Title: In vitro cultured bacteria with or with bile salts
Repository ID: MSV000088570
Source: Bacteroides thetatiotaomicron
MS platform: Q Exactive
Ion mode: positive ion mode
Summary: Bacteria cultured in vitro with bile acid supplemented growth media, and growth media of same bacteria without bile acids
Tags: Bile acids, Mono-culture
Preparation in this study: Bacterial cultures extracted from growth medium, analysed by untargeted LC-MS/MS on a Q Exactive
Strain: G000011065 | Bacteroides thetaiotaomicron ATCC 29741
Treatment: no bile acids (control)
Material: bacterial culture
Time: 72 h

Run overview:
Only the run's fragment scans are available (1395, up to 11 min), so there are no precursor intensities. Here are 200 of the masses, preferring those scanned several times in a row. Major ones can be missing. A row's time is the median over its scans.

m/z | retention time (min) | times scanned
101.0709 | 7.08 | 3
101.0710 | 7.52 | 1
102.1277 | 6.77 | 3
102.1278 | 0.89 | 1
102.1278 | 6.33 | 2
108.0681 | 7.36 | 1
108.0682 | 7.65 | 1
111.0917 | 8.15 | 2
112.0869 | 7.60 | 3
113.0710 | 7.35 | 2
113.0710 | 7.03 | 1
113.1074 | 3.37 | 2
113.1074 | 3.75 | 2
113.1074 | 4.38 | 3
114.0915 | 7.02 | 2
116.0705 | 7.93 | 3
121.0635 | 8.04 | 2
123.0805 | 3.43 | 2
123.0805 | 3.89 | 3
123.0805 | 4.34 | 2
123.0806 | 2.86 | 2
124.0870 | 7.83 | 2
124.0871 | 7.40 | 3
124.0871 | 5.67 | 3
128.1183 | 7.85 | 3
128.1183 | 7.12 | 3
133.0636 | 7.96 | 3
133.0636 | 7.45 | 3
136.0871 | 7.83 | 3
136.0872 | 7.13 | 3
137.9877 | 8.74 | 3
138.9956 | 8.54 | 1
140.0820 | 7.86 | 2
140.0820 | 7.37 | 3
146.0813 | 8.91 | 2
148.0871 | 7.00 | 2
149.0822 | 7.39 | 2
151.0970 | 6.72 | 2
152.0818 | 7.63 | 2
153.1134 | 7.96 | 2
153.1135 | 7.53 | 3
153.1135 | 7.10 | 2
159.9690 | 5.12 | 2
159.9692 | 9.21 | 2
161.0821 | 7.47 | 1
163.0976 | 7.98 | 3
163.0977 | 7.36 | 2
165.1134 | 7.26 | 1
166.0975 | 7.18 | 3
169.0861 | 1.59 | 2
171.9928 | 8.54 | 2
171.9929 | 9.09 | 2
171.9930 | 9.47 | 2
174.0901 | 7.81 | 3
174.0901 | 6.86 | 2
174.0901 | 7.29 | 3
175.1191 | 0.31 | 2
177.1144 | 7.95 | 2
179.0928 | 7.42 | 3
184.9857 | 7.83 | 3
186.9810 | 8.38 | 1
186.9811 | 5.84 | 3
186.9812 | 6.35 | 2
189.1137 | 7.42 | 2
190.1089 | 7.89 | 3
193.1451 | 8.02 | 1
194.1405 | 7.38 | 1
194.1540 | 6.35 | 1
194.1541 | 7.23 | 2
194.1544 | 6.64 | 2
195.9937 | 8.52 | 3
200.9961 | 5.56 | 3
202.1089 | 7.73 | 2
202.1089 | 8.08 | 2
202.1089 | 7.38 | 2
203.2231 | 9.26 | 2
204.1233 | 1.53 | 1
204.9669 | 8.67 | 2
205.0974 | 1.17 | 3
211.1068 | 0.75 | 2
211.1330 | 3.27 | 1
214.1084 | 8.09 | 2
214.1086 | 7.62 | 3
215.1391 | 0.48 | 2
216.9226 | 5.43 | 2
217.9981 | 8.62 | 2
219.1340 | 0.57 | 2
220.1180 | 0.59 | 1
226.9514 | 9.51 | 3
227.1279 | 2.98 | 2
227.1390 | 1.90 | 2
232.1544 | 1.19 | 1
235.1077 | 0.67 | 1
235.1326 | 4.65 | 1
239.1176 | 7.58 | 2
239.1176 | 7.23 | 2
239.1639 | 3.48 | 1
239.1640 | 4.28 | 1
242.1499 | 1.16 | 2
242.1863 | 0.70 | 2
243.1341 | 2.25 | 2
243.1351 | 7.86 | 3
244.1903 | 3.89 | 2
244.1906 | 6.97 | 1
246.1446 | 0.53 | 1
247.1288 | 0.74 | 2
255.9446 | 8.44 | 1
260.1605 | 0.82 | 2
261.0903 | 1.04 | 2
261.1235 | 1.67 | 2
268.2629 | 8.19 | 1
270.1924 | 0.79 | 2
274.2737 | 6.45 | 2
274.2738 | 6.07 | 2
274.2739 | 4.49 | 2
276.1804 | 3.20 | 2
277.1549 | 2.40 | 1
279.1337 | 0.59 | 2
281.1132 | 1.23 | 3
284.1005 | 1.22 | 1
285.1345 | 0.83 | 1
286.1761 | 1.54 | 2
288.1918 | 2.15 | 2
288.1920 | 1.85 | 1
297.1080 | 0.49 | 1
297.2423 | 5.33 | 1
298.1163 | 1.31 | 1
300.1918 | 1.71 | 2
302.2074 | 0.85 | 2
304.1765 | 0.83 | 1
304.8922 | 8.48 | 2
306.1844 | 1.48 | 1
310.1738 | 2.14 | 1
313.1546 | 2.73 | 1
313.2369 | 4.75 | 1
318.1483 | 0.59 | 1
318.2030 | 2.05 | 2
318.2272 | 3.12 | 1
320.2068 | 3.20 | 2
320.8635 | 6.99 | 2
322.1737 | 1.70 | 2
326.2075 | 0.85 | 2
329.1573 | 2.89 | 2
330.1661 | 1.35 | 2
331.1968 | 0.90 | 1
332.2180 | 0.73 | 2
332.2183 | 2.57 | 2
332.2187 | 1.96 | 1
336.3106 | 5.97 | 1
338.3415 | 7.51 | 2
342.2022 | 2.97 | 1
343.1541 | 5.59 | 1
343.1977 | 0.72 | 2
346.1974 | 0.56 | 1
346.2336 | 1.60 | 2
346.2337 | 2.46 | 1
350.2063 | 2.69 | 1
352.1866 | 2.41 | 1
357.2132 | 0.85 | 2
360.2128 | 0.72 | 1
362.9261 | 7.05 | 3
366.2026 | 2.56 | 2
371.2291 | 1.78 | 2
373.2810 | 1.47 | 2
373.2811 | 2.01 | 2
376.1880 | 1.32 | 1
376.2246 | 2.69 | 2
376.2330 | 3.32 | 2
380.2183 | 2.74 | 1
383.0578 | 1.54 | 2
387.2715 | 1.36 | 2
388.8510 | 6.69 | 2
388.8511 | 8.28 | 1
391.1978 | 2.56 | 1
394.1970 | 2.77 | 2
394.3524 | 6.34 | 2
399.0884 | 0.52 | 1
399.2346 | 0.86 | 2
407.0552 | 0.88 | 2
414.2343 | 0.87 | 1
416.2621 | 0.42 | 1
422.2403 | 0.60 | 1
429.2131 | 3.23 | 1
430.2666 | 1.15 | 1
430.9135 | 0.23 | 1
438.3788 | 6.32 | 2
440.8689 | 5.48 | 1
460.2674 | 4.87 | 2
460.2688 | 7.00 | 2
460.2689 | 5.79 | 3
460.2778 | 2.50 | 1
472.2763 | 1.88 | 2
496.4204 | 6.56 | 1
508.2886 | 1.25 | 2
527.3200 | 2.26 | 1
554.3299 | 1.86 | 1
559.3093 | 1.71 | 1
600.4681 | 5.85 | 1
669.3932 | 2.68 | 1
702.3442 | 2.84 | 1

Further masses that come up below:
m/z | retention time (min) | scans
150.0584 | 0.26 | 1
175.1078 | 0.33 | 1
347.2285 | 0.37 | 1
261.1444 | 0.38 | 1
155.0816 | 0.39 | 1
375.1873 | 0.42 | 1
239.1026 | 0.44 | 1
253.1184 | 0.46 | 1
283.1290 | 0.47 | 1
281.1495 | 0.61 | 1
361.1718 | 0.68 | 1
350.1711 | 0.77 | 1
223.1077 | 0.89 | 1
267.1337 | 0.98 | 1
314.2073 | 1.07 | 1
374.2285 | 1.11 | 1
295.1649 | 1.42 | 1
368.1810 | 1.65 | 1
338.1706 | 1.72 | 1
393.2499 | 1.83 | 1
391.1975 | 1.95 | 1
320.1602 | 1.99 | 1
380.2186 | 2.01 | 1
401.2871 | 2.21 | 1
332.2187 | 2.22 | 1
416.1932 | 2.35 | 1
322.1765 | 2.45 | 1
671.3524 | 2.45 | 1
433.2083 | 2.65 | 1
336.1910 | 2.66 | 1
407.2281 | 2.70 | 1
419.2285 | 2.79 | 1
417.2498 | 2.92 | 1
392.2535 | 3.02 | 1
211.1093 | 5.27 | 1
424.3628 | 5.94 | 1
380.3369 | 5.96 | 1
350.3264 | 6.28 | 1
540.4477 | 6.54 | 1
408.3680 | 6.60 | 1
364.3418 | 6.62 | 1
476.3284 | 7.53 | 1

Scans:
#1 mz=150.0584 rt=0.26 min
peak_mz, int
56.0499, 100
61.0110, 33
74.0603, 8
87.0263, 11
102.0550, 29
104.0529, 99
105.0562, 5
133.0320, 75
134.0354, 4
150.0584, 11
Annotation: [M+H]+ of Methionine (C5H11NO2S); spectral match. CSCCC(N)C(=O)O. (Organic acids and derivatives > Carboxylic acids and derivatives).
Annotated peaks:
- m/z 150.0584 C5H12NO2S+ (precursor)
- m/z 133.0320 C5H9O2S+ (NH3 lost)
- m/z 104.0529 C4H10NS+ (CH2O2 lost)
- m/z 102.0550 C4H8NO2+ (CH4S lost)
- m/z 87.0263 C4H7S+ (CH5NO2 lost)
- m/z 74.0603 C3H8NO+ (C2H4OS lost)
- m/z 61.0110 C2H5S+ (C3H7NO2 lost)
- m/z 56.0499 C3H6N+ (C2H6O2S lost)

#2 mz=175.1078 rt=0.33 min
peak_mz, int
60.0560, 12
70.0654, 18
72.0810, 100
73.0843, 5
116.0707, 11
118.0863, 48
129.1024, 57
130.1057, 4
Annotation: [M+H]+, C7H14N2O3, CC(C)C(NC(=O)CN)C(=O)O, Gly-Val [level 2]. Class: Organic acids and derivatives > Carboxylic acids and derivatives.
Annotated peaks:
- m/z 129.1024 C6H13N2O+ (CH2O2 lost)
- m/z 118.0863 C5H12NO2+ from *NC(C(=O)O)C(C)C
- m/z 116.0707 C5H10NO2+ from *NC(C(=O)O)C(C)C
- m/z 72.0810 C4H10N+ valine immonium
- m/z 70.0654 C4H8N+ (C3H7NO3 lost)

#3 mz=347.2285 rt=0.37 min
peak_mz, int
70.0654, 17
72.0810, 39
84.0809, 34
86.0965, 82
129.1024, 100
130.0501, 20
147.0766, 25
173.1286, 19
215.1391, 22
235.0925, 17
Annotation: [M+H]+ of C15H30N4O5; a weak lead is Lys-Ile-Ser, CCC(C)C(NC(=O)C(N)CCCCN)C(=O)NC(CO)C(=O)O or something close to it. Confidence 0.51. Class: Polypeptides.
Annotated peaks:
- m/z 215.1391 C10H19N2O3+ (C5H12N2O2 lost)
- m/z 173.1286 C8H17N2O2+ (C7H14N2O3 lost)
- m/z 147.0766 C5H11N2O3+
- m/z 130.0501 C5H8NO3+
- m/z 129.1024 C6H13N2O+
- m/z 86.0965 C5H12N+
- m/z 84.0809 C5H10N+
- m/z 72.0810 C4H10N+
- m/z 70.0654 C4H8N+

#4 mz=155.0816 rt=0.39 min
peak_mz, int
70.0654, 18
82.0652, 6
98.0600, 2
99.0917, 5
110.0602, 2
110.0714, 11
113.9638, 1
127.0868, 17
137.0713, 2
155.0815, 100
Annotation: [M+H]+ of C7H10N2O2; probably Cyclo-prolylglycine, O=C1NCC(=O)N2CCCC12 or a near isomer. Confidence 0.86. Class: Carboxylic acids and derivatives.
Annotated peaks:
- m/z 155.0815 C7H11N2O2+ (precursor)
- m/z 137.0713 C7H9N2O+ (H2O lost)
- m/z 127.0868 C6H11N2O+ (CO lost)
- m/z 110.0602 C6H8NO+ (CH3NO lost)
- m/z 99.0917 C5H11N2+ (C2O2 lost)
- m/z 98.0600 C5H8NO+ (C2H3NO lost)
- m/z 82.0652 C5H8N+ (C2H3NO2 lost)
- m/z 70.0654 C4H8N+ (C3H3NO2 lost)

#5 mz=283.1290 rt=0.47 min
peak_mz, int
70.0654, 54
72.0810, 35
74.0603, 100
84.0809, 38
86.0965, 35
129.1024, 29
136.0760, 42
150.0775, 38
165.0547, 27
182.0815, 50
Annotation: [M+H]+ of C13H18N2O5; a weak lead is Thr-Tyr, CC(O)C(N)C(=O)NC(Cc1ccc(O)cc1)C(=O)O or something close to it. Confidence 0.63. Class: Carboxylic acids and derivatives. A better scan would help confirm this.
Annotated peaks:
- m/z 182.0815 C9H12NO3+ (C4H7NO2 lost)
- m/z 165.0547 C9H9O3+ (C4H10N2O2 lost)
- m/z 136.0760 C8H10NO+ (C5H9NO4 lost)
- m/z 129.1024 C6H13N2O+ (C7H6O4 lost)
- m/z 86.0965 C5H12N+ (C8H7NO5 lost)
- m/z 84.0809 C5H10N+ (C8H9NO5 lost)
- m/z 74.0603 C3H8NO+
- m/z 72.0810 C4H10N+
- m/z 70.0654 C4H8N+

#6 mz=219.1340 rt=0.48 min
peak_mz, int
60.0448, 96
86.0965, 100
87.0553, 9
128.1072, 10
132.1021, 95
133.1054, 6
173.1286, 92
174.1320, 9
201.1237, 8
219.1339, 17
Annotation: [M+H]+ of Serylleucine (C9H18N2O4); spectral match. C(CC(C)C)(NC(=O)C(N)CO)C(=O)O Could also be Ser-Ile (CCC(C)C(NC(=O)C(N)CO)C(=O)O). Belongs to Organic acids and derivatives > Carboxylic acids and derivatives.
Annotated peaks:
- m/z 219.1339 C9H19N2O4+ (precursor)
- m/z 201.1237 C9H17N2O3+ (H2O lost)
- m/z 173.1286 C8H17N2O2+ (CH2O2 lost)
- m/z 132.1021 C6H14NO2+ (C3H5NO2 lost)
- m/z 128.1072 C7H14NO+ (C2H5NO3 lost)
- m/z 87.0553 C3H7N2O+ (C6H12O3 lost)
- m/z 86.0965 C5H12N+ (C4H7NO4 lost)
- m/z 60.0448 C2H6NO+ (C7H13NO3 lost)

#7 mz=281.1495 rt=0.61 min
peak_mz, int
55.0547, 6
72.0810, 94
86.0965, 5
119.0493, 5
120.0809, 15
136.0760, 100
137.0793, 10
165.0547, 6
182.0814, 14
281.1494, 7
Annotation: [M+H]+ of C14H20N2O4; a weak lead is Val-Tyr, CC(C)C(N)C(=O)NC(Cc1ccc(O)cc1)C(=O)O or something close to it. Confidence 0.69. Class: Carboxylic acids and derivatives.
Candidates for C14H20N2O4 [M+H]+, with the chance of each:
- Val-Tyr, CC(C)C(N)C(=O)NC(Cc1ccc(O)cc1)C(=O)O: 0.22
- Tyrosyl-Valine, CC(C)C(NC(=O)C(N)Cc1ccc(O)cc1)C(=O)O: 0.05
- none of these: 0.73
Annotated peaks:
- m/z 281.1494 C14H21N2O4+ (precursor)
- m/z 182.0814 C9H12NO3+ (C5H9NO lost)
- m/z 165.0547 C9H9O3+ (C5H12N2O lost)
- m/z 136.0760 C8H10NO+ (C6H11NO3 lost)
- m/z 120.0809 C8H10N+ (C6H11NO4 lost)
- m/z 119.0493 C8H7O+ (C6H14N2O3 lost)
- m/z 86.0965 C5H12N+ (C9H9NO4 lost)
- m/z 72.0810 C4H10N+
- m/z 55.0547 C4H7+

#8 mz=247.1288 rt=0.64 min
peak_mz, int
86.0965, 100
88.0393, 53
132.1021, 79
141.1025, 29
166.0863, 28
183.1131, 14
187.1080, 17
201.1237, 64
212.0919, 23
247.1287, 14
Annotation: C10H18N2O5, seen as [M+H]+. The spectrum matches aspartylleucine, CC(C)CC(NC(=O)C(N)CC(=O)O)C(=O)O (MSI level 2). Stereochemistry is not determined.
Annotated peaks:
- m/z 247.1287 C10H19N2O5+ (precursor)
- m/z 212.0919 C10H14NO4+ (H2O + NH3 lost)
- m/z 201.1237 C9H17N2O3+ (CH2O2 lost)
- m/z 187.1080 C8H15N2O3+ (C2H4O2 lost)
- m/z 183.1131 C9H15N2O2+ (CH2O2 + H2O lost)
- m/z 166.0863 C9H12NO2+
- m/z 141.1025 C7H13N2O+ (C3H6O4 lost)
- m/z 132.1021 C6H14NO2+ (C4H5NO3 lost)
- m/z 88.0393 C3H6NO2+ (C7H13NO3 lost)
- m/z 86.0965 C5H12N+ (C5H7NO5 lost)

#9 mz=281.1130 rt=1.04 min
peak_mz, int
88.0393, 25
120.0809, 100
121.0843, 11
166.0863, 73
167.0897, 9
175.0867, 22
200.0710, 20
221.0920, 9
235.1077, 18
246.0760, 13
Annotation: Neutral formula C13H16N2O5 ([M+H]+); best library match Asp-Phe, SMILES NC(CC(=O)O)C(O)=NC(Cc1ccccc1)C(=O)O. Stereochemistry is not determined. Compound class: Organic acids and derivatives / Carboxylic acids and derivatives.
Annotated peaks:
- m/z 246.0760 C13H12NO4+ (H2O + NH3 lost)
- m/z 235.1077 C12H15N2O3+ (CH2O2 lost)
- m/z 221.0920 C11H13N2O3+ from *C(N)C(O)=NC(Cc1ccccc1)C(=O)O
- m/z 200.0710 C12H10NO2+
- m/z 175.0867 C10H11N2O+ (C3H6O4 lost)
- m/z 166.0863 C9H12NO2+ (C4H5NO3 lost)
- m/z 120.0809 C8H10N+ phenylalanine immonium
- m/z 88.0393 C3H6NO2+ (C10H11NO3 lost)

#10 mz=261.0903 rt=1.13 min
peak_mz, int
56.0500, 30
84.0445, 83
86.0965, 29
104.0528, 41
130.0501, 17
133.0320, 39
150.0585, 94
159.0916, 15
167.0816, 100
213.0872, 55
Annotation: Neutral formula C10H16N2O4S ([M+H]+); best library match PyroGlu-Met, SMILES CSCCC(NC(=O)C1CCC(=O)N1)C(=O)O. Class: Organic acids and derivatives > Carboxylic acids and derivatives.
Annotated peaks:
- m/z 213.0872 C9H13N2O4+ (CH4S lost)
- m/z 167.0816 C8H11N2O2+ (C2H6O2S lost)
- m/z 150.0585 C5H12NO2S+ from *NC(CCSC)C(=O)O
- m/z 133.0320 C5H9O2S+ from *C(CCSC)C(=O)O
- m/z 130.0501 C5H8NO3+ (C5H9NOS lost)
- m/z 104.0528 C4H10NS+ (C6H7NO4 lost)
- m/z 86.0965 C5H12N+ (C5H5NO4S lost)
- m/z 84.0445 C4H6NO+ from *C1CCC(=O)N1

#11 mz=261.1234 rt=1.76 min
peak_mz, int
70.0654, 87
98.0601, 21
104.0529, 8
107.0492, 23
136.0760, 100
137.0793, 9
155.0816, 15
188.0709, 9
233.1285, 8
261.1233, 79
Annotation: cyclo(tyrosyl-prolyl), C14H16N2O3, [M+H]+, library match (level 2). SMILES O=C1C(Cc2ccc(O)cc2)N=C(O)C2CCCN12.
Annotated peaks:
- m/z 261.1233 C14H17N2O3+ (precursor)
- m/z 233.1285 C13H17N2O2+ (CO lost)
- m/z 155.0816 C7H11N2O2+ from *C1N=C(O)C2CCCN2C1=O
- m/z 136.0760 C8H10NO+ tyrosine immonium
- m/z 107.0492 C7H7O+ hydroxybenzyl
- m/z 98.0601 C5H8NO+ (C9H9NO2 lost)
- m/z 70.0654 C4H8N+ pyrrolinium (proline/pyrrolidine immonium)

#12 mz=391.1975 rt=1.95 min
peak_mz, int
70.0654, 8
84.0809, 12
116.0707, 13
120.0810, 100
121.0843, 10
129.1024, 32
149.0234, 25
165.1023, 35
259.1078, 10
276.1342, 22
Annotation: [M+H]+ of C19H26N4O5; a weak lead is Phe-Gln-Pro, NC(=O)CCC(NC(=O)C(N)Cc1ccccc1)C(=O)N1CCCC1C(=O)O or something close to it. Confidence 0.68.
Annotated peaks:
- m/z 276.1342 C14H18N3O3+ (C5H9NO2 lost)
- m/z 259.1078 C14H15N2O3+ (C5H12N2O2 lost)
- m/z 165.1023 C9H13N2O+
- m/z 149.0234 C8H5O3+
- m/z 129.1024 C6H13N2O+
- m/z 120.0810 C8H10N+
- m/z 116.0707 C5H10NO2+
- m/z 84.0809 C5H10N+
- m/z 70.0654 C4H8N+

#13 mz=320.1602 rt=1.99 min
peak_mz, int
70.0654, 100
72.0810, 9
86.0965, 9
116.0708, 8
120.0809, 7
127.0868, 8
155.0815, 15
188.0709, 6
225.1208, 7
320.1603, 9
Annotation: [M+H]+ of C16H21N3O4; a weak lead is Pro-Gly-Phe, O=C(CNC(=O)C1CCCN1)NC(Cc1ccccc1)C(=O)O or something close to it. Confidence 0.65.
Annotated peaks:
- m/z 320.1603 C16H22N3O4+ (precursor)
- m/z 188.0709 C11H10NO2+ (C5H12N2O2 lost)
- m/z 155.0815 C7H11N2O2+ (C9H11NO2 lost)
- m/z 127.0868 C6H11N2O+ (C10H11NO3 lost)
- m/z 120.0809 C8H10N+
- m/z 116.0708 C5H10NO2+
- m/z 86.0965 C5H12N+
- m/z 72.0810 C4H10N+
- m/z 70.0654 C4H8N+

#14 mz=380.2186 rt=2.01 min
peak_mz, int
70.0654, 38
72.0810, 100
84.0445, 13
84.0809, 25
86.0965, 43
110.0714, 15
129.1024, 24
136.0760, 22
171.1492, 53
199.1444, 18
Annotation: [M+H]+ of C19H29N3O5; a weak lead is Val-Val-Tyr, CC(C)C(N)C(=O)NC(C(=O)NC(Cc1ccc(O)cc1)C(=O)O)C(C)C or something close to it. Confidence 0.57. Class: Polypeptides.
Annotated peaks:
- m/z 199.1444 C10H19N2O2+ (C9H11NO3 lost)
- m/z 171.1492 C9H19N2O+
- m/z 136.0760 C8H10NO+
- m/z 129.1024 C6H13N2O+
- m/z 110.0714 C5H8N3+
- m/z 86.0965 C5H12N+
- m/z 84.0809 C5H10N+
- m/z 84.0445 C4H6NO+
- m/z 72.0810 C4H10N+
- m/z 70.0654 C4H8N+

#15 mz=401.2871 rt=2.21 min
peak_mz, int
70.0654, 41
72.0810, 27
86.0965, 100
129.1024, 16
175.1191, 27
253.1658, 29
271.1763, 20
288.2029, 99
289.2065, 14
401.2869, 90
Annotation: [M+H]+ of C18H36N6O4; a weak lead is Ile-Arg-Leu, CCC(C)C(N)C(=O)NC(CCCN=C(N)N)C(=O)NC(CC(C)C)C(=O)O or something close to it. Confidence 0.52. Class: Polypeptides.
Annotated peaks:
- m/z 401.2869 C18H37N6O4+ (precursor)
- m/z 288.2029 C12H26N5O3+ (C6H11NO lost)
- m/z 271.1763 C12H23N4O3+ (C6H14N2O lost)
- m/z 253.1658 C12H21N4O2+ (C6H16N2O2 lost)
- m/z 175.1191 C6H15N4O2+
- m/z 129.1024 C6H13N2O+
- m/z 86.0965 C5H12N+
- m/z 72.0810 C4H10N+
- m/z 70.0654 C4H8N+

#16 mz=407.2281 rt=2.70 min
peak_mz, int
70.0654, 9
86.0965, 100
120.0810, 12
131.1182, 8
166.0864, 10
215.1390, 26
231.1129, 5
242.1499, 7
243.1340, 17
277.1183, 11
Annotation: [M+H]+ of C20H30N4O5; a weak lead is Leu-Gln-Phe, CC(C)CC(N)C(=O)NC(CCC(N)=O)C(=O)NC(Cc1ccccc1)C(=O)O or something close to it. Confidence 0.52. Class: Polypeptides.
Annotated peaks:
- m/z 277.1183 C14H17N2O4+ (C6H14N2O lost)
- m/z 243.1340 C11H19N2O4+ (C9H12N2O lost)
- m/z 242.1499 C11H20N3O3+ (C9H11NO2 lost)
- m/z 231.1129 C13H15N2O2+ (C7H16N2O3 lost)
- m/z 215.1390 C10H19N2O3+ (C10H12N2O2 lost)
- m/z 166.0864 C9H12NO2+
- m/z 131.1182 C6H15N2O+
- m/z 120.0810 C8H10N+
- m/z 86.0965 C5H12N+
- m/z 70.0654 C4H8N+

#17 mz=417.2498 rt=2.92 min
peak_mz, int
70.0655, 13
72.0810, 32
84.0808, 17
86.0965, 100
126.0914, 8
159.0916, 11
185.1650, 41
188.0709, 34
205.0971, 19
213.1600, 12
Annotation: [M+H]+ of C22H32N4O4; a weak lead is CCC(C)C(N)C(=O)NC(C(=O)NC(Cc1c[nH]c2ccccc12)C(=O)O)C(C)C or something close to it. Confidence 0.53. Class: Polypeptides.
Candidates for C22H32N4O4 [M+H]+, with the chance of each:
- CCC(C)C(N)C(=O)NC(C(=O)NC(Cc1c[nH]c2ccccc12)C(=O)O)C(C)C: 0.15
- CCC(C)C(NC(=O)C(N)C(C)C)C(=O)NC(Cc1c[nH]c2ccccc12)C(=O)O: 0.08
- CC(C)CC(N)C(=O)NC(C(=O)NC(Cc1c[nH]c2ccccc12)C(=O)O)C(C)C: 0.08
- none of these: 0.69
Annotated peaks:
- m/z 213.1600 C11H21N2O2+
- m/z 205.0971 C11H13N2O2+
- m/z 188.0709 C11H10NO2+
- m/z 185.1650 C10H21N2O+
- m/z 159.0916 C10H11N2+
- m/z 126.0914 C7H12NO+
- m/z 86.0965 C5H12N+
- m/z 84.0808 C5H10N+
- m/z 72.0810 C4H10N+
- m/z 70.0655 C4H8N+

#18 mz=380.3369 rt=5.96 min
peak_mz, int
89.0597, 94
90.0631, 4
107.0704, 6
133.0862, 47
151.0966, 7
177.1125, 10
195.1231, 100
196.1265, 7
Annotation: [M+NH4]+ of C20H42O5; a weak lead is 3,6,9,12-Tetraoxatetracosan-1-ol, CCCCCCCCCCCCOCCOCCOCCOCCO or something close to it. Confidence 0.69. Class: Organooxygen compounds.
Annotated peaks:
- m/z 195.1231 C8H19O5+ (C12H27N lost)
- m/z 151.0966 C6H15O4+
- m/z 107.0704 C4H11O3+

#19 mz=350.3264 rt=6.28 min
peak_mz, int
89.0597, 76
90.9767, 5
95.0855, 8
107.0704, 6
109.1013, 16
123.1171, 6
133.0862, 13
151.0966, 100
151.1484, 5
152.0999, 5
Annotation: [M+NH4]+ of C19H40O4; a weak lead is 2-[2-(2-tridecoxyethoxy)ethoxy]ethanol, CCCCCCCCCCCCCOCCOCCOCCO or something close to it. Confidence 0.51. Class: Organooxygen compounds.
Candidates for C19H40O4 [M+NH4]+, with the chance of each:
- 2-[2-(2-tridecoxyethoxy)ethoxy]ethanol, CCCCCCCCCCCCCOCCOCCOCCO: 0.38
- 2-[2-(2-tridecan-2-yloxyethoxy)ethoxy]ethanol, CCCCCCCCCCCC(C)OCCOCCOCCO: 0.05
- 2-[2-[2-(11-methyldodecoxy)ethoxy]ethoxy]ethanol, CC(C)CCCCCCCCCCOCCOCCOCCO: 0.04
- none of these: 0.53
Annotated peaks:
- m/z 151.1484 C11H19+
- m/z 151.0966 C6H15O4+ (C13H29N lost)
- m/z 123.1171 C9H15+
- m/z 109.1013 C8H13+
- m/z 107.0704 C4H11O3+
- m/z 95.0855 C7H11+

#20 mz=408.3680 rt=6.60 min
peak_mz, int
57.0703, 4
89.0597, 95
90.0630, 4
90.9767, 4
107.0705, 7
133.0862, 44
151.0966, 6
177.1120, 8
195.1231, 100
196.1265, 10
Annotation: [M+NH4]+ of C22H46O5; a weak lead is 2-[2-[2-(2-tetradecoxyethoxy)ethoxy]ethoxy]ethanol, CCCCCCCCCCCCCCOCCOCCOCCOCCO or something close to it. Confidence 0.63. Class: Organooxygen compounds.
Annotated peaks:
- m/z 195.1231 C8H19O5+
- m/z 151.0966 C6H15O4+
- m/z 107.0705 C4H11O3+
- m/z 57.0703 C4H9+

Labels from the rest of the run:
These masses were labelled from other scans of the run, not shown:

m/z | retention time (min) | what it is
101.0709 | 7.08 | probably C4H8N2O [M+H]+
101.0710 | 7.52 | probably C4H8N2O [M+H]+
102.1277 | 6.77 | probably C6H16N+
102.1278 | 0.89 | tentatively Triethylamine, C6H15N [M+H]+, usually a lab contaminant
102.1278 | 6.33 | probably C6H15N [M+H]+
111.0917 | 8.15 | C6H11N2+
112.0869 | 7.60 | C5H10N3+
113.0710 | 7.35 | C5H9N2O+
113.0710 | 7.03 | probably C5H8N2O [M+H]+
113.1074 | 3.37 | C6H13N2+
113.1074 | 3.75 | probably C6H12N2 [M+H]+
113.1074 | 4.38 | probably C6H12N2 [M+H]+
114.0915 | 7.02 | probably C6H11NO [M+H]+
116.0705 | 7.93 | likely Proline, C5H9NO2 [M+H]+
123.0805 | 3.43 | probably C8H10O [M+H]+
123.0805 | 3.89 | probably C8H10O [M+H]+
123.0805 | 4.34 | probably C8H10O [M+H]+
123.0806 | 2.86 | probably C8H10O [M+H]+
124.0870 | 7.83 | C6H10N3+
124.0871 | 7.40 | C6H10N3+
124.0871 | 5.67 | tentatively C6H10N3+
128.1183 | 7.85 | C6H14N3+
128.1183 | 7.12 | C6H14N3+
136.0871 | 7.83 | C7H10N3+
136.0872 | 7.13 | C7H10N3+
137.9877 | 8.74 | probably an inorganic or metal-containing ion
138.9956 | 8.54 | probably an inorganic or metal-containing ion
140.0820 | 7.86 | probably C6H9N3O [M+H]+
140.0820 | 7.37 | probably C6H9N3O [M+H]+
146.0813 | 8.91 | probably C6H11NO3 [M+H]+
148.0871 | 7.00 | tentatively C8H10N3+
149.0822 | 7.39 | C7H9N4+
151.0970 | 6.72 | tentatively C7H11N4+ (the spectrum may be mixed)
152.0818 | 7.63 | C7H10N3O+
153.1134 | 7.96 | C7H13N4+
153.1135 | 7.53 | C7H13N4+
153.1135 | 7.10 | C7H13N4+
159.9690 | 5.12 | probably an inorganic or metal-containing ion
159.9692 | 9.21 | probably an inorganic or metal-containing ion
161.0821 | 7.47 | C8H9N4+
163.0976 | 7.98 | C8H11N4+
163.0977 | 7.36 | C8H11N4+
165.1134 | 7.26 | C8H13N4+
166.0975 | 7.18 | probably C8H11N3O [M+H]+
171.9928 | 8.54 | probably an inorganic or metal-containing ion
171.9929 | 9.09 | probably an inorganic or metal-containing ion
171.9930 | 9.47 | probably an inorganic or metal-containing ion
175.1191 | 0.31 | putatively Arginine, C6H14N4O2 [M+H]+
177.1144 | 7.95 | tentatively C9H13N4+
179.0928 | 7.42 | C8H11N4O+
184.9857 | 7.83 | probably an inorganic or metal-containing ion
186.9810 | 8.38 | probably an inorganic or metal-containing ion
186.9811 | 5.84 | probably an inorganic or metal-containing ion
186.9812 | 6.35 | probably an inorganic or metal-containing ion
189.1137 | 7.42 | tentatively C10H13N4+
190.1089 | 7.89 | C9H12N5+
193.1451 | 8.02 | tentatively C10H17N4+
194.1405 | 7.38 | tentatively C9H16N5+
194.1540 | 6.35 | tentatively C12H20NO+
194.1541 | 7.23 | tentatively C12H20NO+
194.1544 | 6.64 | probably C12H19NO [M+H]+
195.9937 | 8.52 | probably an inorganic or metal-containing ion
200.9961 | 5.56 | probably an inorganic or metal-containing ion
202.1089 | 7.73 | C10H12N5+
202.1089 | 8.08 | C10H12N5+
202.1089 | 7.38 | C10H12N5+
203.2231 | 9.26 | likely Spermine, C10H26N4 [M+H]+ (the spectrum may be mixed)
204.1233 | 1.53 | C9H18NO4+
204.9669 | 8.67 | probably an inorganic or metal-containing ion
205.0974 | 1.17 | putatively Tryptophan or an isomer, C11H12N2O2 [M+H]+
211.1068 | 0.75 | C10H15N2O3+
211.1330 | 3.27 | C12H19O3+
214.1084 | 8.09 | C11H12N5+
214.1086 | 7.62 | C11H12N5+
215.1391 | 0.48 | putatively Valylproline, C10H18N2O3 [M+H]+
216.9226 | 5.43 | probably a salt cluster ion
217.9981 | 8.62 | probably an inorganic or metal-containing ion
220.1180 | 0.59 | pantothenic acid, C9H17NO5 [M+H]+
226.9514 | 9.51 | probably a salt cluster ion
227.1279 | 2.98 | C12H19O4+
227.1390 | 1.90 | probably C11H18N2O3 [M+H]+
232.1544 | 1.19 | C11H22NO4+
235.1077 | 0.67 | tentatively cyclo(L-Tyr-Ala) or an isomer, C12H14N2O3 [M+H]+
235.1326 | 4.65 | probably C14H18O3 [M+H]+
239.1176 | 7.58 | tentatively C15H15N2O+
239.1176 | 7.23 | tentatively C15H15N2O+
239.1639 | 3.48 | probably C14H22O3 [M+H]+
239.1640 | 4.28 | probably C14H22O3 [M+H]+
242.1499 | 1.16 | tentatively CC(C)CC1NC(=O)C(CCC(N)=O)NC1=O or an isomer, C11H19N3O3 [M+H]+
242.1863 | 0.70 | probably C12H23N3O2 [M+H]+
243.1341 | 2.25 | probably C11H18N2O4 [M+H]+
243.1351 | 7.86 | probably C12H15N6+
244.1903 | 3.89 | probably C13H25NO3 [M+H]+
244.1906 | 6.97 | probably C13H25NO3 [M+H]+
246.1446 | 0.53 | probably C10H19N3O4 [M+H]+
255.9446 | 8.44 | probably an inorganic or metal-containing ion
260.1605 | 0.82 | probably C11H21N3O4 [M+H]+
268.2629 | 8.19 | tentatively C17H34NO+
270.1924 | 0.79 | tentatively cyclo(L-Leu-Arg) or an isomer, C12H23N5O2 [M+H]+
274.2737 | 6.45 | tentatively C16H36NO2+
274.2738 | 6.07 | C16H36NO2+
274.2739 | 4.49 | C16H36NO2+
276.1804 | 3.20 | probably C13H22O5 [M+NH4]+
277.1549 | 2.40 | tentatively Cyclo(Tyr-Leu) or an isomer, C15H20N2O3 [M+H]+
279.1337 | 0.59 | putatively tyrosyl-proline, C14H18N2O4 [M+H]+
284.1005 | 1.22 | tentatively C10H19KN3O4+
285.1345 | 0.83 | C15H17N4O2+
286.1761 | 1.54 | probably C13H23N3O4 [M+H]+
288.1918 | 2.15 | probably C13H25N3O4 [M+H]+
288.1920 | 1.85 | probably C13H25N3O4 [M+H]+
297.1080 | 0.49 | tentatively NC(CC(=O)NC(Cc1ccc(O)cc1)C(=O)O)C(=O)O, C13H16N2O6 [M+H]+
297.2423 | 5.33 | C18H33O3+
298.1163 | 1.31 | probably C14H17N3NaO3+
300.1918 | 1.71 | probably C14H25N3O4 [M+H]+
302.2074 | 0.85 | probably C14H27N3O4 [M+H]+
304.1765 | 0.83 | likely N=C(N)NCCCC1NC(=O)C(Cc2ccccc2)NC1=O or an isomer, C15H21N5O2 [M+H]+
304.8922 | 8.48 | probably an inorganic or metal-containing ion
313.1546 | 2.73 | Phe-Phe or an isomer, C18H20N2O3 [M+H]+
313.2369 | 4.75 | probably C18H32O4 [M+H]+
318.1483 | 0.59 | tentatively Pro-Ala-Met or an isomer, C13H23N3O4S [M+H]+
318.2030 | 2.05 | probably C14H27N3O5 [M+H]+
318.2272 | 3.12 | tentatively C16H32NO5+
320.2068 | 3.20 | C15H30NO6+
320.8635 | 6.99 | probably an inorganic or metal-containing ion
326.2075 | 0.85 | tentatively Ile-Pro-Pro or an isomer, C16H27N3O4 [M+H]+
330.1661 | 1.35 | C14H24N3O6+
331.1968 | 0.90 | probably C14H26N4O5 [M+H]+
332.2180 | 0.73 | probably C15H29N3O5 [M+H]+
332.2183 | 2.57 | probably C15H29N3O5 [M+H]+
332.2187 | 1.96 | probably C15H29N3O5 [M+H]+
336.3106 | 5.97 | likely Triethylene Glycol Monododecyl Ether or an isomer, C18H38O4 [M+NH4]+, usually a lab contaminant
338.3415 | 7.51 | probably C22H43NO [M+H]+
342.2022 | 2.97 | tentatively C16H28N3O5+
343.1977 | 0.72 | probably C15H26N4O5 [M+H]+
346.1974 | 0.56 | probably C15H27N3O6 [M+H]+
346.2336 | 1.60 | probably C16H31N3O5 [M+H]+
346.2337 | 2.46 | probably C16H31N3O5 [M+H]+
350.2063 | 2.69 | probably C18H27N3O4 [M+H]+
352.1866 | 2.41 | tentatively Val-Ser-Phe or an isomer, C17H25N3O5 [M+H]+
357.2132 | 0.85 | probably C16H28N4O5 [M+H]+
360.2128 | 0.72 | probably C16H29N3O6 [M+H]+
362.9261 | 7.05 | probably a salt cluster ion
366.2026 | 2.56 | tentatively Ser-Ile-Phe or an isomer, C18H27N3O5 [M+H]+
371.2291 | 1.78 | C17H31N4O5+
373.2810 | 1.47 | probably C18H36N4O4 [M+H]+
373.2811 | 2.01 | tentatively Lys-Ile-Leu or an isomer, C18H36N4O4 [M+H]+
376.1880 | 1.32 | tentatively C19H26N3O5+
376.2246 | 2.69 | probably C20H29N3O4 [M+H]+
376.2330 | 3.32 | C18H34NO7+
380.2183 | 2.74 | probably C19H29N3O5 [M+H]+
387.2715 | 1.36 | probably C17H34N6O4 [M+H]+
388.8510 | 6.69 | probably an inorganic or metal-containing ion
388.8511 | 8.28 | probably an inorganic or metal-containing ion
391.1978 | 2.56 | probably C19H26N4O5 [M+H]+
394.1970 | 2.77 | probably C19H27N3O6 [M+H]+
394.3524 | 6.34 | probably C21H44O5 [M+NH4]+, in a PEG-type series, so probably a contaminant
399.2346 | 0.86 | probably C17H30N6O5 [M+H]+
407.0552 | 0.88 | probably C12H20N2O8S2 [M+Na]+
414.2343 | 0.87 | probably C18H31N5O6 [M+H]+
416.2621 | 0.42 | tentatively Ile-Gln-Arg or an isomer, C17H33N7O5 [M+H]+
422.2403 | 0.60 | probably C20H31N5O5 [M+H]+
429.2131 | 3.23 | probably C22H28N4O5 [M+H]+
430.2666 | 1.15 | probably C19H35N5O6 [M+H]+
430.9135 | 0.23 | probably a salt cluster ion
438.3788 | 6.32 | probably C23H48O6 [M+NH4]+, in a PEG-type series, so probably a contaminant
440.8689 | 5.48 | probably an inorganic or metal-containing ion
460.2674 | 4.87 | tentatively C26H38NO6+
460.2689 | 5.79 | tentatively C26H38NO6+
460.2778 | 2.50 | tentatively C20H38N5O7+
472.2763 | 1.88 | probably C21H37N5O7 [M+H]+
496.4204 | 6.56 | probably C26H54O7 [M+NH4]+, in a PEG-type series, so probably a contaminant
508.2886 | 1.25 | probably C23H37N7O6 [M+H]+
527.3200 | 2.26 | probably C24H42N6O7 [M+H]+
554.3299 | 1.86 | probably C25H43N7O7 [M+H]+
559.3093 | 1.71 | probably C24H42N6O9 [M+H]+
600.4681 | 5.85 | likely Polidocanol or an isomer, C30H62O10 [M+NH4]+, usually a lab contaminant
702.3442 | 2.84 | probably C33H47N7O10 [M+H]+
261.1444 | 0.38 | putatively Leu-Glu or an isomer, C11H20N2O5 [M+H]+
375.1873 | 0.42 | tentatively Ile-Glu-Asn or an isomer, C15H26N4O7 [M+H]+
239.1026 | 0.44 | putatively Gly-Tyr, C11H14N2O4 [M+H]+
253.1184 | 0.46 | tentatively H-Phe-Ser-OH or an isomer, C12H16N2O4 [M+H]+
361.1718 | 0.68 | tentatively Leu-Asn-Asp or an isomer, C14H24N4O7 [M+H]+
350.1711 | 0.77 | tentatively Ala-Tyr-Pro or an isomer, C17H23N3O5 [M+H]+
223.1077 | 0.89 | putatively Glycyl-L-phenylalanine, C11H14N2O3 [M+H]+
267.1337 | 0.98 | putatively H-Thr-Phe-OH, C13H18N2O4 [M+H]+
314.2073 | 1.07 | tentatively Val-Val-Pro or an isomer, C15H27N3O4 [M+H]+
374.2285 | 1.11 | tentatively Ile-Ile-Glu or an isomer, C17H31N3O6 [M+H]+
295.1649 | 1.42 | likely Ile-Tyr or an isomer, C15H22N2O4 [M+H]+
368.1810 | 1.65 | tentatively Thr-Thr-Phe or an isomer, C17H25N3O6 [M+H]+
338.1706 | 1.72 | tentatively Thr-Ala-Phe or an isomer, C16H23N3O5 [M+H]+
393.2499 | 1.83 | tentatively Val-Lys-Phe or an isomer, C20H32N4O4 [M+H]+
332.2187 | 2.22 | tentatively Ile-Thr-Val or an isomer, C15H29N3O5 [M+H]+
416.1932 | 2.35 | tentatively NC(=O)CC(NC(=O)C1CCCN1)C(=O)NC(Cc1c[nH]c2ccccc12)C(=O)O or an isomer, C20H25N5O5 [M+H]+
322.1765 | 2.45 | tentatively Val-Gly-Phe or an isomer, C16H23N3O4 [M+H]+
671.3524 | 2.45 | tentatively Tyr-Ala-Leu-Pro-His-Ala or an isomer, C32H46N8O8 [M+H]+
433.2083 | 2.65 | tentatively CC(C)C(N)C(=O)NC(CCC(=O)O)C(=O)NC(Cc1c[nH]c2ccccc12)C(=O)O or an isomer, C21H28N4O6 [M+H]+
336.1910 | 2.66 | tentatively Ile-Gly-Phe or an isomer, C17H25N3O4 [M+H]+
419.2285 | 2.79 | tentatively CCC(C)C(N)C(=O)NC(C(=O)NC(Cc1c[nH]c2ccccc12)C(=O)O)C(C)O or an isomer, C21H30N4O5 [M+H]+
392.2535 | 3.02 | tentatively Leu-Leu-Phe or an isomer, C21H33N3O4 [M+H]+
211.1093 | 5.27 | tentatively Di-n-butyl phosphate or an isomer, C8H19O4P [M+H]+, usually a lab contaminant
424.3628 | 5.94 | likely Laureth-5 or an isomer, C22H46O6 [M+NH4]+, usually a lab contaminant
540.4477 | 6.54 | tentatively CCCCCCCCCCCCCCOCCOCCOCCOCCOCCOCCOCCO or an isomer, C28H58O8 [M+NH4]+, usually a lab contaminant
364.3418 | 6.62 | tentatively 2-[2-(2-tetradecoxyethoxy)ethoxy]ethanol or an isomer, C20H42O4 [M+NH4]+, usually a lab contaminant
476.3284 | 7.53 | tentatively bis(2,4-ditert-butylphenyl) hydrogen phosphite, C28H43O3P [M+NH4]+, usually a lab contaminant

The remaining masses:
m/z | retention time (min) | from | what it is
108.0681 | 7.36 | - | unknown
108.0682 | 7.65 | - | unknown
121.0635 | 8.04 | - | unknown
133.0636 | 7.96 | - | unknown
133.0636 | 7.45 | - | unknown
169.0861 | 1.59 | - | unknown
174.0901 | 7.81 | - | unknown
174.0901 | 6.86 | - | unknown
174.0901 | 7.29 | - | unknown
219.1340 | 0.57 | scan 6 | putatively Serylleucine or an isomer, C9H18N2O4 [M+H]+
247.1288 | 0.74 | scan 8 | putatively aspartylleucine or an isomer, C10H18N2O5 [M+H]+
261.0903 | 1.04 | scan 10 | putatively PyroGlu-Met, C10H16N2O4S [M+H]+
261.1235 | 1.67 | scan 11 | putatively cyclo(tyrosyl-prolyl), C14H16N2O3 [M+H]+
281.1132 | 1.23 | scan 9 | putatively Asp-Phe, C13H16N2O5 [M+H]+
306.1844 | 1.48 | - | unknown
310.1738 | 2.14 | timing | probably [M+Na]+ of the molecule that gives 288.1918 (C13H25N3O4)
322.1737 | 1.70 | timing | probably [M+Na]+ of the molecule that gives 300.1918 (C14H25N3O4)
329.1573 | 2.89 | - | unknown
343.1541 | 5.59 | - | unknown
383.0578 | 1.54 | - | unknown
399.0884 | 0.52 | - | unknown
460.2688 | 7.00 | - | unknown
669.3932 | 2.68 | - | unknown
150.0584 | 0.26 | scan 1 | putatively Methionine, C5H11NO2S [M+H]+
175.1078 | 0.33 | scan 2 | putatively Gly-Val, C7H14N2O3 [M+H]+
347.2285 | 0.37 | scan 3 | tentatively Lys-Ile-Ser or an isomer, C15H30N4O5 [M+H]+
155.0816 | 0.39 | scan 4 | likely Cyclo-prolylglycine or an isomer, C7H10N2O2 [M+H]+
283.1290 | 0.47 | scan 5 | tentatively Thr-Tyr or an isomer, C13H18N2O5 [M+H]+
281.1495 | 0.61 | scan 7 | tentatively Val-Tyr or an isomer, C14H20N2O4 [M+H]+
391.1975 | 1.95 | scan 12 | tentatively Phe-Gln-Pro or an isomer, C19H26N4O5 [M+H]+
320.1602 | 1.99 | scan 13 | tentatively Pro-Gly-Phe or an isomer, C16H21N3O4 [M+H]+
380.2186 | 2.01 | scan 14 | tentatively Val-Val-Tyr or an isomer, C19H29N3O5 [M+H]+
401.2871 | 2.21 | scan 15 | tentatively Ile-Arg-Leu or an isomer, C18H36N6O4 [M+H]+
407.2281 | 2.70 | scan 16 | tentatively Leu-Gln-Phe or an isomer, C20H30N4O5 [M+H]+
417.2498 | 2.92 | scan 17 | tentatively CCC(C)C(N)C(=O)NC(C(=O)NC(Cc1c[nH]c2ccccc12)C(=O)O)C(C)C or an isomer, C22H32N4O4 [M+H]+
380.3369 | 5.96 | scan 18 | tentatively 3,6,9,12-Tetraoxatetracosan-1-ol or an isomer, C20H42O5 [M+NH4]+, usually a lab contaminant
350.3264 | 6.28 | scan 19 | tentatively 2-[2-(2-tridecoxyethoxy)ethoxy]ethanol or an isomer, C19H40O4 [M+NH4]+, usually a lab contaminant
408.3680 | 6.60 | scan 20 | tentatively 2-[2-[2-(2-tetradecoxyethoxy)ethoxy]ethoxy]ethanol or an isomer, C22H46O5 [M+NH4]+, usually a lab contaminant

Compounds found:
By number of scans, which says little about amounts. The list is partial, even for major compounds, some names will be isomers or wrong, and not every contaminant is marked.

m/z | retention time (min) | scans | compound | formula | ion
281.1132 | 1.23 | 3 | putatively Asp-Phe | C13H16N2O5 | [M+H]+
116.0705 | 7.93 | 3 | likely Proline | C5H9NO2 | [M+H]+
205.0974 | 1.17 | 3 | putatively Tryptophan or an isomer | C11H12N2O2 | [M+H]+
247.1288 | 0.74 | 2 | putatively aspartylleucine or an isomer | C10H18N2O5 | [M+H]+
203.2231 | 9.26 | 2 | likely Spermine (the spectrum may be mixed) | C10H26N4 | [M+H]+
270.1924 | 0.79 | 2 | tentatively cyclo(L-Leu-Arg) or an isomer | C12H23N5O2 | [M+H]+
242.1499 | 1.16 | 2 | tentatively CC(C)CC1NC(=O)C(CCC(N)=O)NC1=O or an isomer | C11H19N3O3 | [M+H]+
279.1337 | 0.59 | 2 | putatively tyrosyl-proline | C14H18N2O4 | [M+H]+
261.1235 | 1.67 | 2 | putatively cyclo(tyrosyl-prolyl) | C14H16N2O3 | [M+H]+
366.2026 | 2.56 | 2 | tentatively Ser-Ile-Phe or an isomer | C18H27N3O5 | [M+H]+
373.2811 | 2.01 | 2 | tentatively Lys-Ile-Leu or an isomer | C18H36N4O4 | [M+H]+
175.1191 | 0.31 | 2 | putatively Arginine | C6H14N4O2 | [M+H]+
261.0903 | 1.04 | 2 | putatively PyroGlu-Met | C10H16N2O4S | [M+H]+
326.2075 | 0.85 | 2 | tentatively Ile-Pro-Pro or an isomer | C16H27N3O4 | [M+H]+
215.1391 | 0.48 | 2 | putatively Valylproline | C10H18N2O3 | [M+H]+
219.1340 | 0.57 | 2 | putatively Serylleucine or an isomer | C9H18N2O4 | [M+H]+
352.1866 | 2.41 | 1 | tentatively Val-Ser-Phe or an isomer | C17H25N3O5 | [M+H]+
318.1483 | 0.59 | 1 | tentatively Pro-Ala-Met or an isomer | C13H23N3O4S | [M+H]+
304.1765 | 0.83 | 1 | likely N=C(N)NCCCC1NC(=O)C(Cc2ccccc2)NC1=O or an isomer | C15H21N5O2 | [M+H]+
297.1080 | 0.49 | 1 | tentatively NC(CC(=O)NC(Cc1ccc(O)cc1)C(=O)O)C(=O)O | C13H16N2O6 | [M+H]+
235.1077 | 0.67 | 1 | tentatively cyclo(L-Tyr-Ala) or an isomer | C12H14N2O3 | [M+H]+
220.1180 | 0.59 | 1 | pantothenic acid | C9H17NO5 | [M+H]+
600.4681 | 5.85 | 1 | likely Polidocanol or an isomer, usually a lab contaminant | C30H62O10 | [M+NH4]+
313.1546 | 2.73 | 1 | Phe-Phe or an isomer | C18H20N2O3 | [M+H]+
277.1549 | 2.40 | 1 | tentatively Cyclo(Tyr-Leu) or an isomer | C15H20N2O3 | [M+H]+
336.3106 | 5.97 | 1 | likely Triethylene Glycol Monododecyl Ether or an isomer, usually a lab contaminant | C18H38O4 | [M+NH4]+
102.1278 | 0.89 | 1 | tentatively Triethylamine, usually a lab contaminant | C6H15N | [M+H]+
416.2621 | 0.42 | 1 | tentatively Ile-Gln-Arg or an isomer | C17H33N7O5 | [M+H]+
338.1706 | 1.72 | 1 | tentatively Thr-Ala-Phe or an isomer | C16H23N3O5 | [M+H]+
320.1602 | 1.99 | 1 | tentatively Pro-Gly-Phe or an isomer | C16H21N3O4 | [M+H]+
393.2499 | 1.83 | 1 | tentatively Val-Lys-Phe or an isomer | C20H32N4O4 | [M+H]+
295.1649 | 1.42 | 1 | likely Ile-Tyr or an isomer | C15H22N2O4 | [M+H]+
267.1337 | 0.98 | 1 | putatively H-Thr-Phe-OH | C13H18N2O4 | [M+H]+
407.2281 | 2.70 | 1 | tentatively Leu-Gln-Phe or an isomer | C20H30N4O5 | [M+H]+
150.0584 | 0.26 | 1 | putatively Methionine | C5H11NO2S | [M+H]+
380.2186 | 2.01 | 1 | tentatively Val-Val-Tyr or an isomer | C19H29N3O5 | [M+H]+
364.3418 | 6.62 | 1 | tentatively 2-[2-(2-tetradecoxyethoxy)ethoxy]ethanol or an isomer, usually a lab contaminant | C20H42O4 | [M+NH4]+
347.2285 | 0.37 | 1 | tentatively Lys-Ile-Ser or an isomer | C15H30N4O5 | [M+H]+
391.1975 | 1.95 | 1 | tentatively Phe-Gln-Pro or an isomer | C19H26N4O5 | [M+H]+
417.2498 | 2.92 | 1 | tentatively CCC(C)C(N)C(=O)NC(C(=O)NC(Cc1c[nH]c2ccccc12)C(=O)O)C(C)C or an isomer | C22H32N4O4 | [M+H]+
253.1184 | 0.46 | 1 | tentatively H-Phe-Ser-OH or an isomer | C12H16N2O4 | [M+H]+
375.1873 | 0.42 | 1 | tentatively Ile-Glu-Asn or an isomer | C15H26N4O7 | [M+H]+
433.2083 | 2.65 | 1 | tentatively CC(C)C(N)C(=O)NC(CCC(=O)O)C(=O)NC(Cc1c[nH]c2ccccc12)C(=O)O or an isomer | C21H28N4O6 | [M+H]+
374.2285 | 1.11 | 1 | tentatively Ile-Ile-Glu or an isomer | C17H31N3O6 | [M+H]+
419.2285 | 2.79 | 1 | tentatively CCC(C)C(N)C(=O)NC(C(=O)NC(Cc1c[nH]c2ccccc12)C(=O)O)C(C)O or an isomer | C21H30N4O5 | [M+H]+
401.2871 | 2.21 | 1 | tentatively Ile-Arg-Leu or an isomer | C18H36N6O4 | [M+H]+
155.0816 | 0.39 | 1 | likely Cyclo-prolylglycine or an isomer | C7H10N2O2 | [M+H]+
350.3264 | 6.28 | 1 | tentatively 2-[2-(2-tridecoxyethoxy)ethoxy]ethanol or an isomer, usually a lab contaminant | C19H40O4 | [M+NH4]+
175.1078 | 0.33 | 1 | putatively Gly-Val | C7H14N2O3 | [M+H]+
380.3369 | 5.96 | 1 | tentatively 3,6,9,12-Tetraoxatetracosan-1-ol or an isomer, usually a lab contaminant | C20H42O5 | [M+NH4]+
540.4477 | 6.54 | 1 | tentatively CCCCCCCCCCCCCCOCCOCCOCCOCCOCCOCCOCCO or an isomer, usually a lab contaminant | C28H58O8 | [M+NH4]+
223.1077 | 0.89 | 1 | putatively Glycyl-L-phenylalanine | C11H14N2O3 | [M+H]+
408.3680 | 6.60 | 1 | tentatively 2-[2-[2-(2-tetradecoxyethoxy)ethoxy]ethoxy]ethanol or an isomer, usually a lab contaminant | C22H46O5 | [M+NH4]+
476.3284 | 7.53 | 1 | tentatively bis(2,4-ditert-butylphenyl) hydrogen phosphite, usually a lab contaminant | C28H43O3P | [M+NH4]+
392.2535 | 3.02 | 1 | tentatively Leu-Leu-Phe or an isomer | C21H33N3O4 | [M+H]+
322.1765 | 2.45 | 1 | tentatively Val-Gly-Phe or an isomer | C16H23N3O4 | [M+H]+
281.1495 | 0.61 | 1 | tentatively Val-Tyr or an isomer | C14H20N2O4 | [M+H]+
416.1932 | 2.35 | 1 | tentatively NC(=O)CC(NC(=O)C1CCCN1)C(=O)NC(Cc1c[nH]c2ccccc12)C(=O)O or an isomer | C20H25N5O5 | [M+H]+
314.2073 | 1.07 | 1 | tentatively Val-Val-Pro or an isomer | C15H27N3O4 | [M+H]+
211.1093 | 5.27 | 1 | tentatively Di-n-butyl phosphate or an isomer, usually a lab contaminant | C8H19O4P | [M+H]+
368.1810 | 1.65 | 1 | tentatively Thr-Thr-Phe or an isomer | C17H25N3O6 | [M+H]+
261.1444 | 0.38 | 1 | putatively Leu-Glu or an isomer | C11H20N2O5 | [M+H]+
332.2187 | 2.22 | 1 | tentatively Ile-Thr-Val or an isomer | C15H29N3O5 | [M+H]+
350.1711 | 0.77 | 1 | tentatively Ala-Tyr-Pro or an isomer | C17H23N3O5 | [M+H]+
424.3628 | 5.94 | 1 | likely Laureth-5 or an isomer, usually a lab contaminant | C22H46O6 | [M+NH4]+
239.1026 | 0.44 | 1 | putatively Gly-Tyr | C11H14N2O4 | [M+H]+
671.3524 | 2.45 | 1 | tentatively Tyr-Ala-Leu-Pro-His-Ala or an isomer | C32H46N8O8 | [M+H]+
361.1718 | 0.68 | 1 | tentatively Leu-Asn-Asp or an isomer | C14H24N4O7 | [M+H]+
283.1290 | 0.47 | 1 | tentatively Thr-Tyr or an isomer | C13H18N2O5 | [M+H]+
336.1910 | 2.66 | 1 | tentatively Ile-Gly-Phe or an isomer | C17H25N3O4 | [M+H]+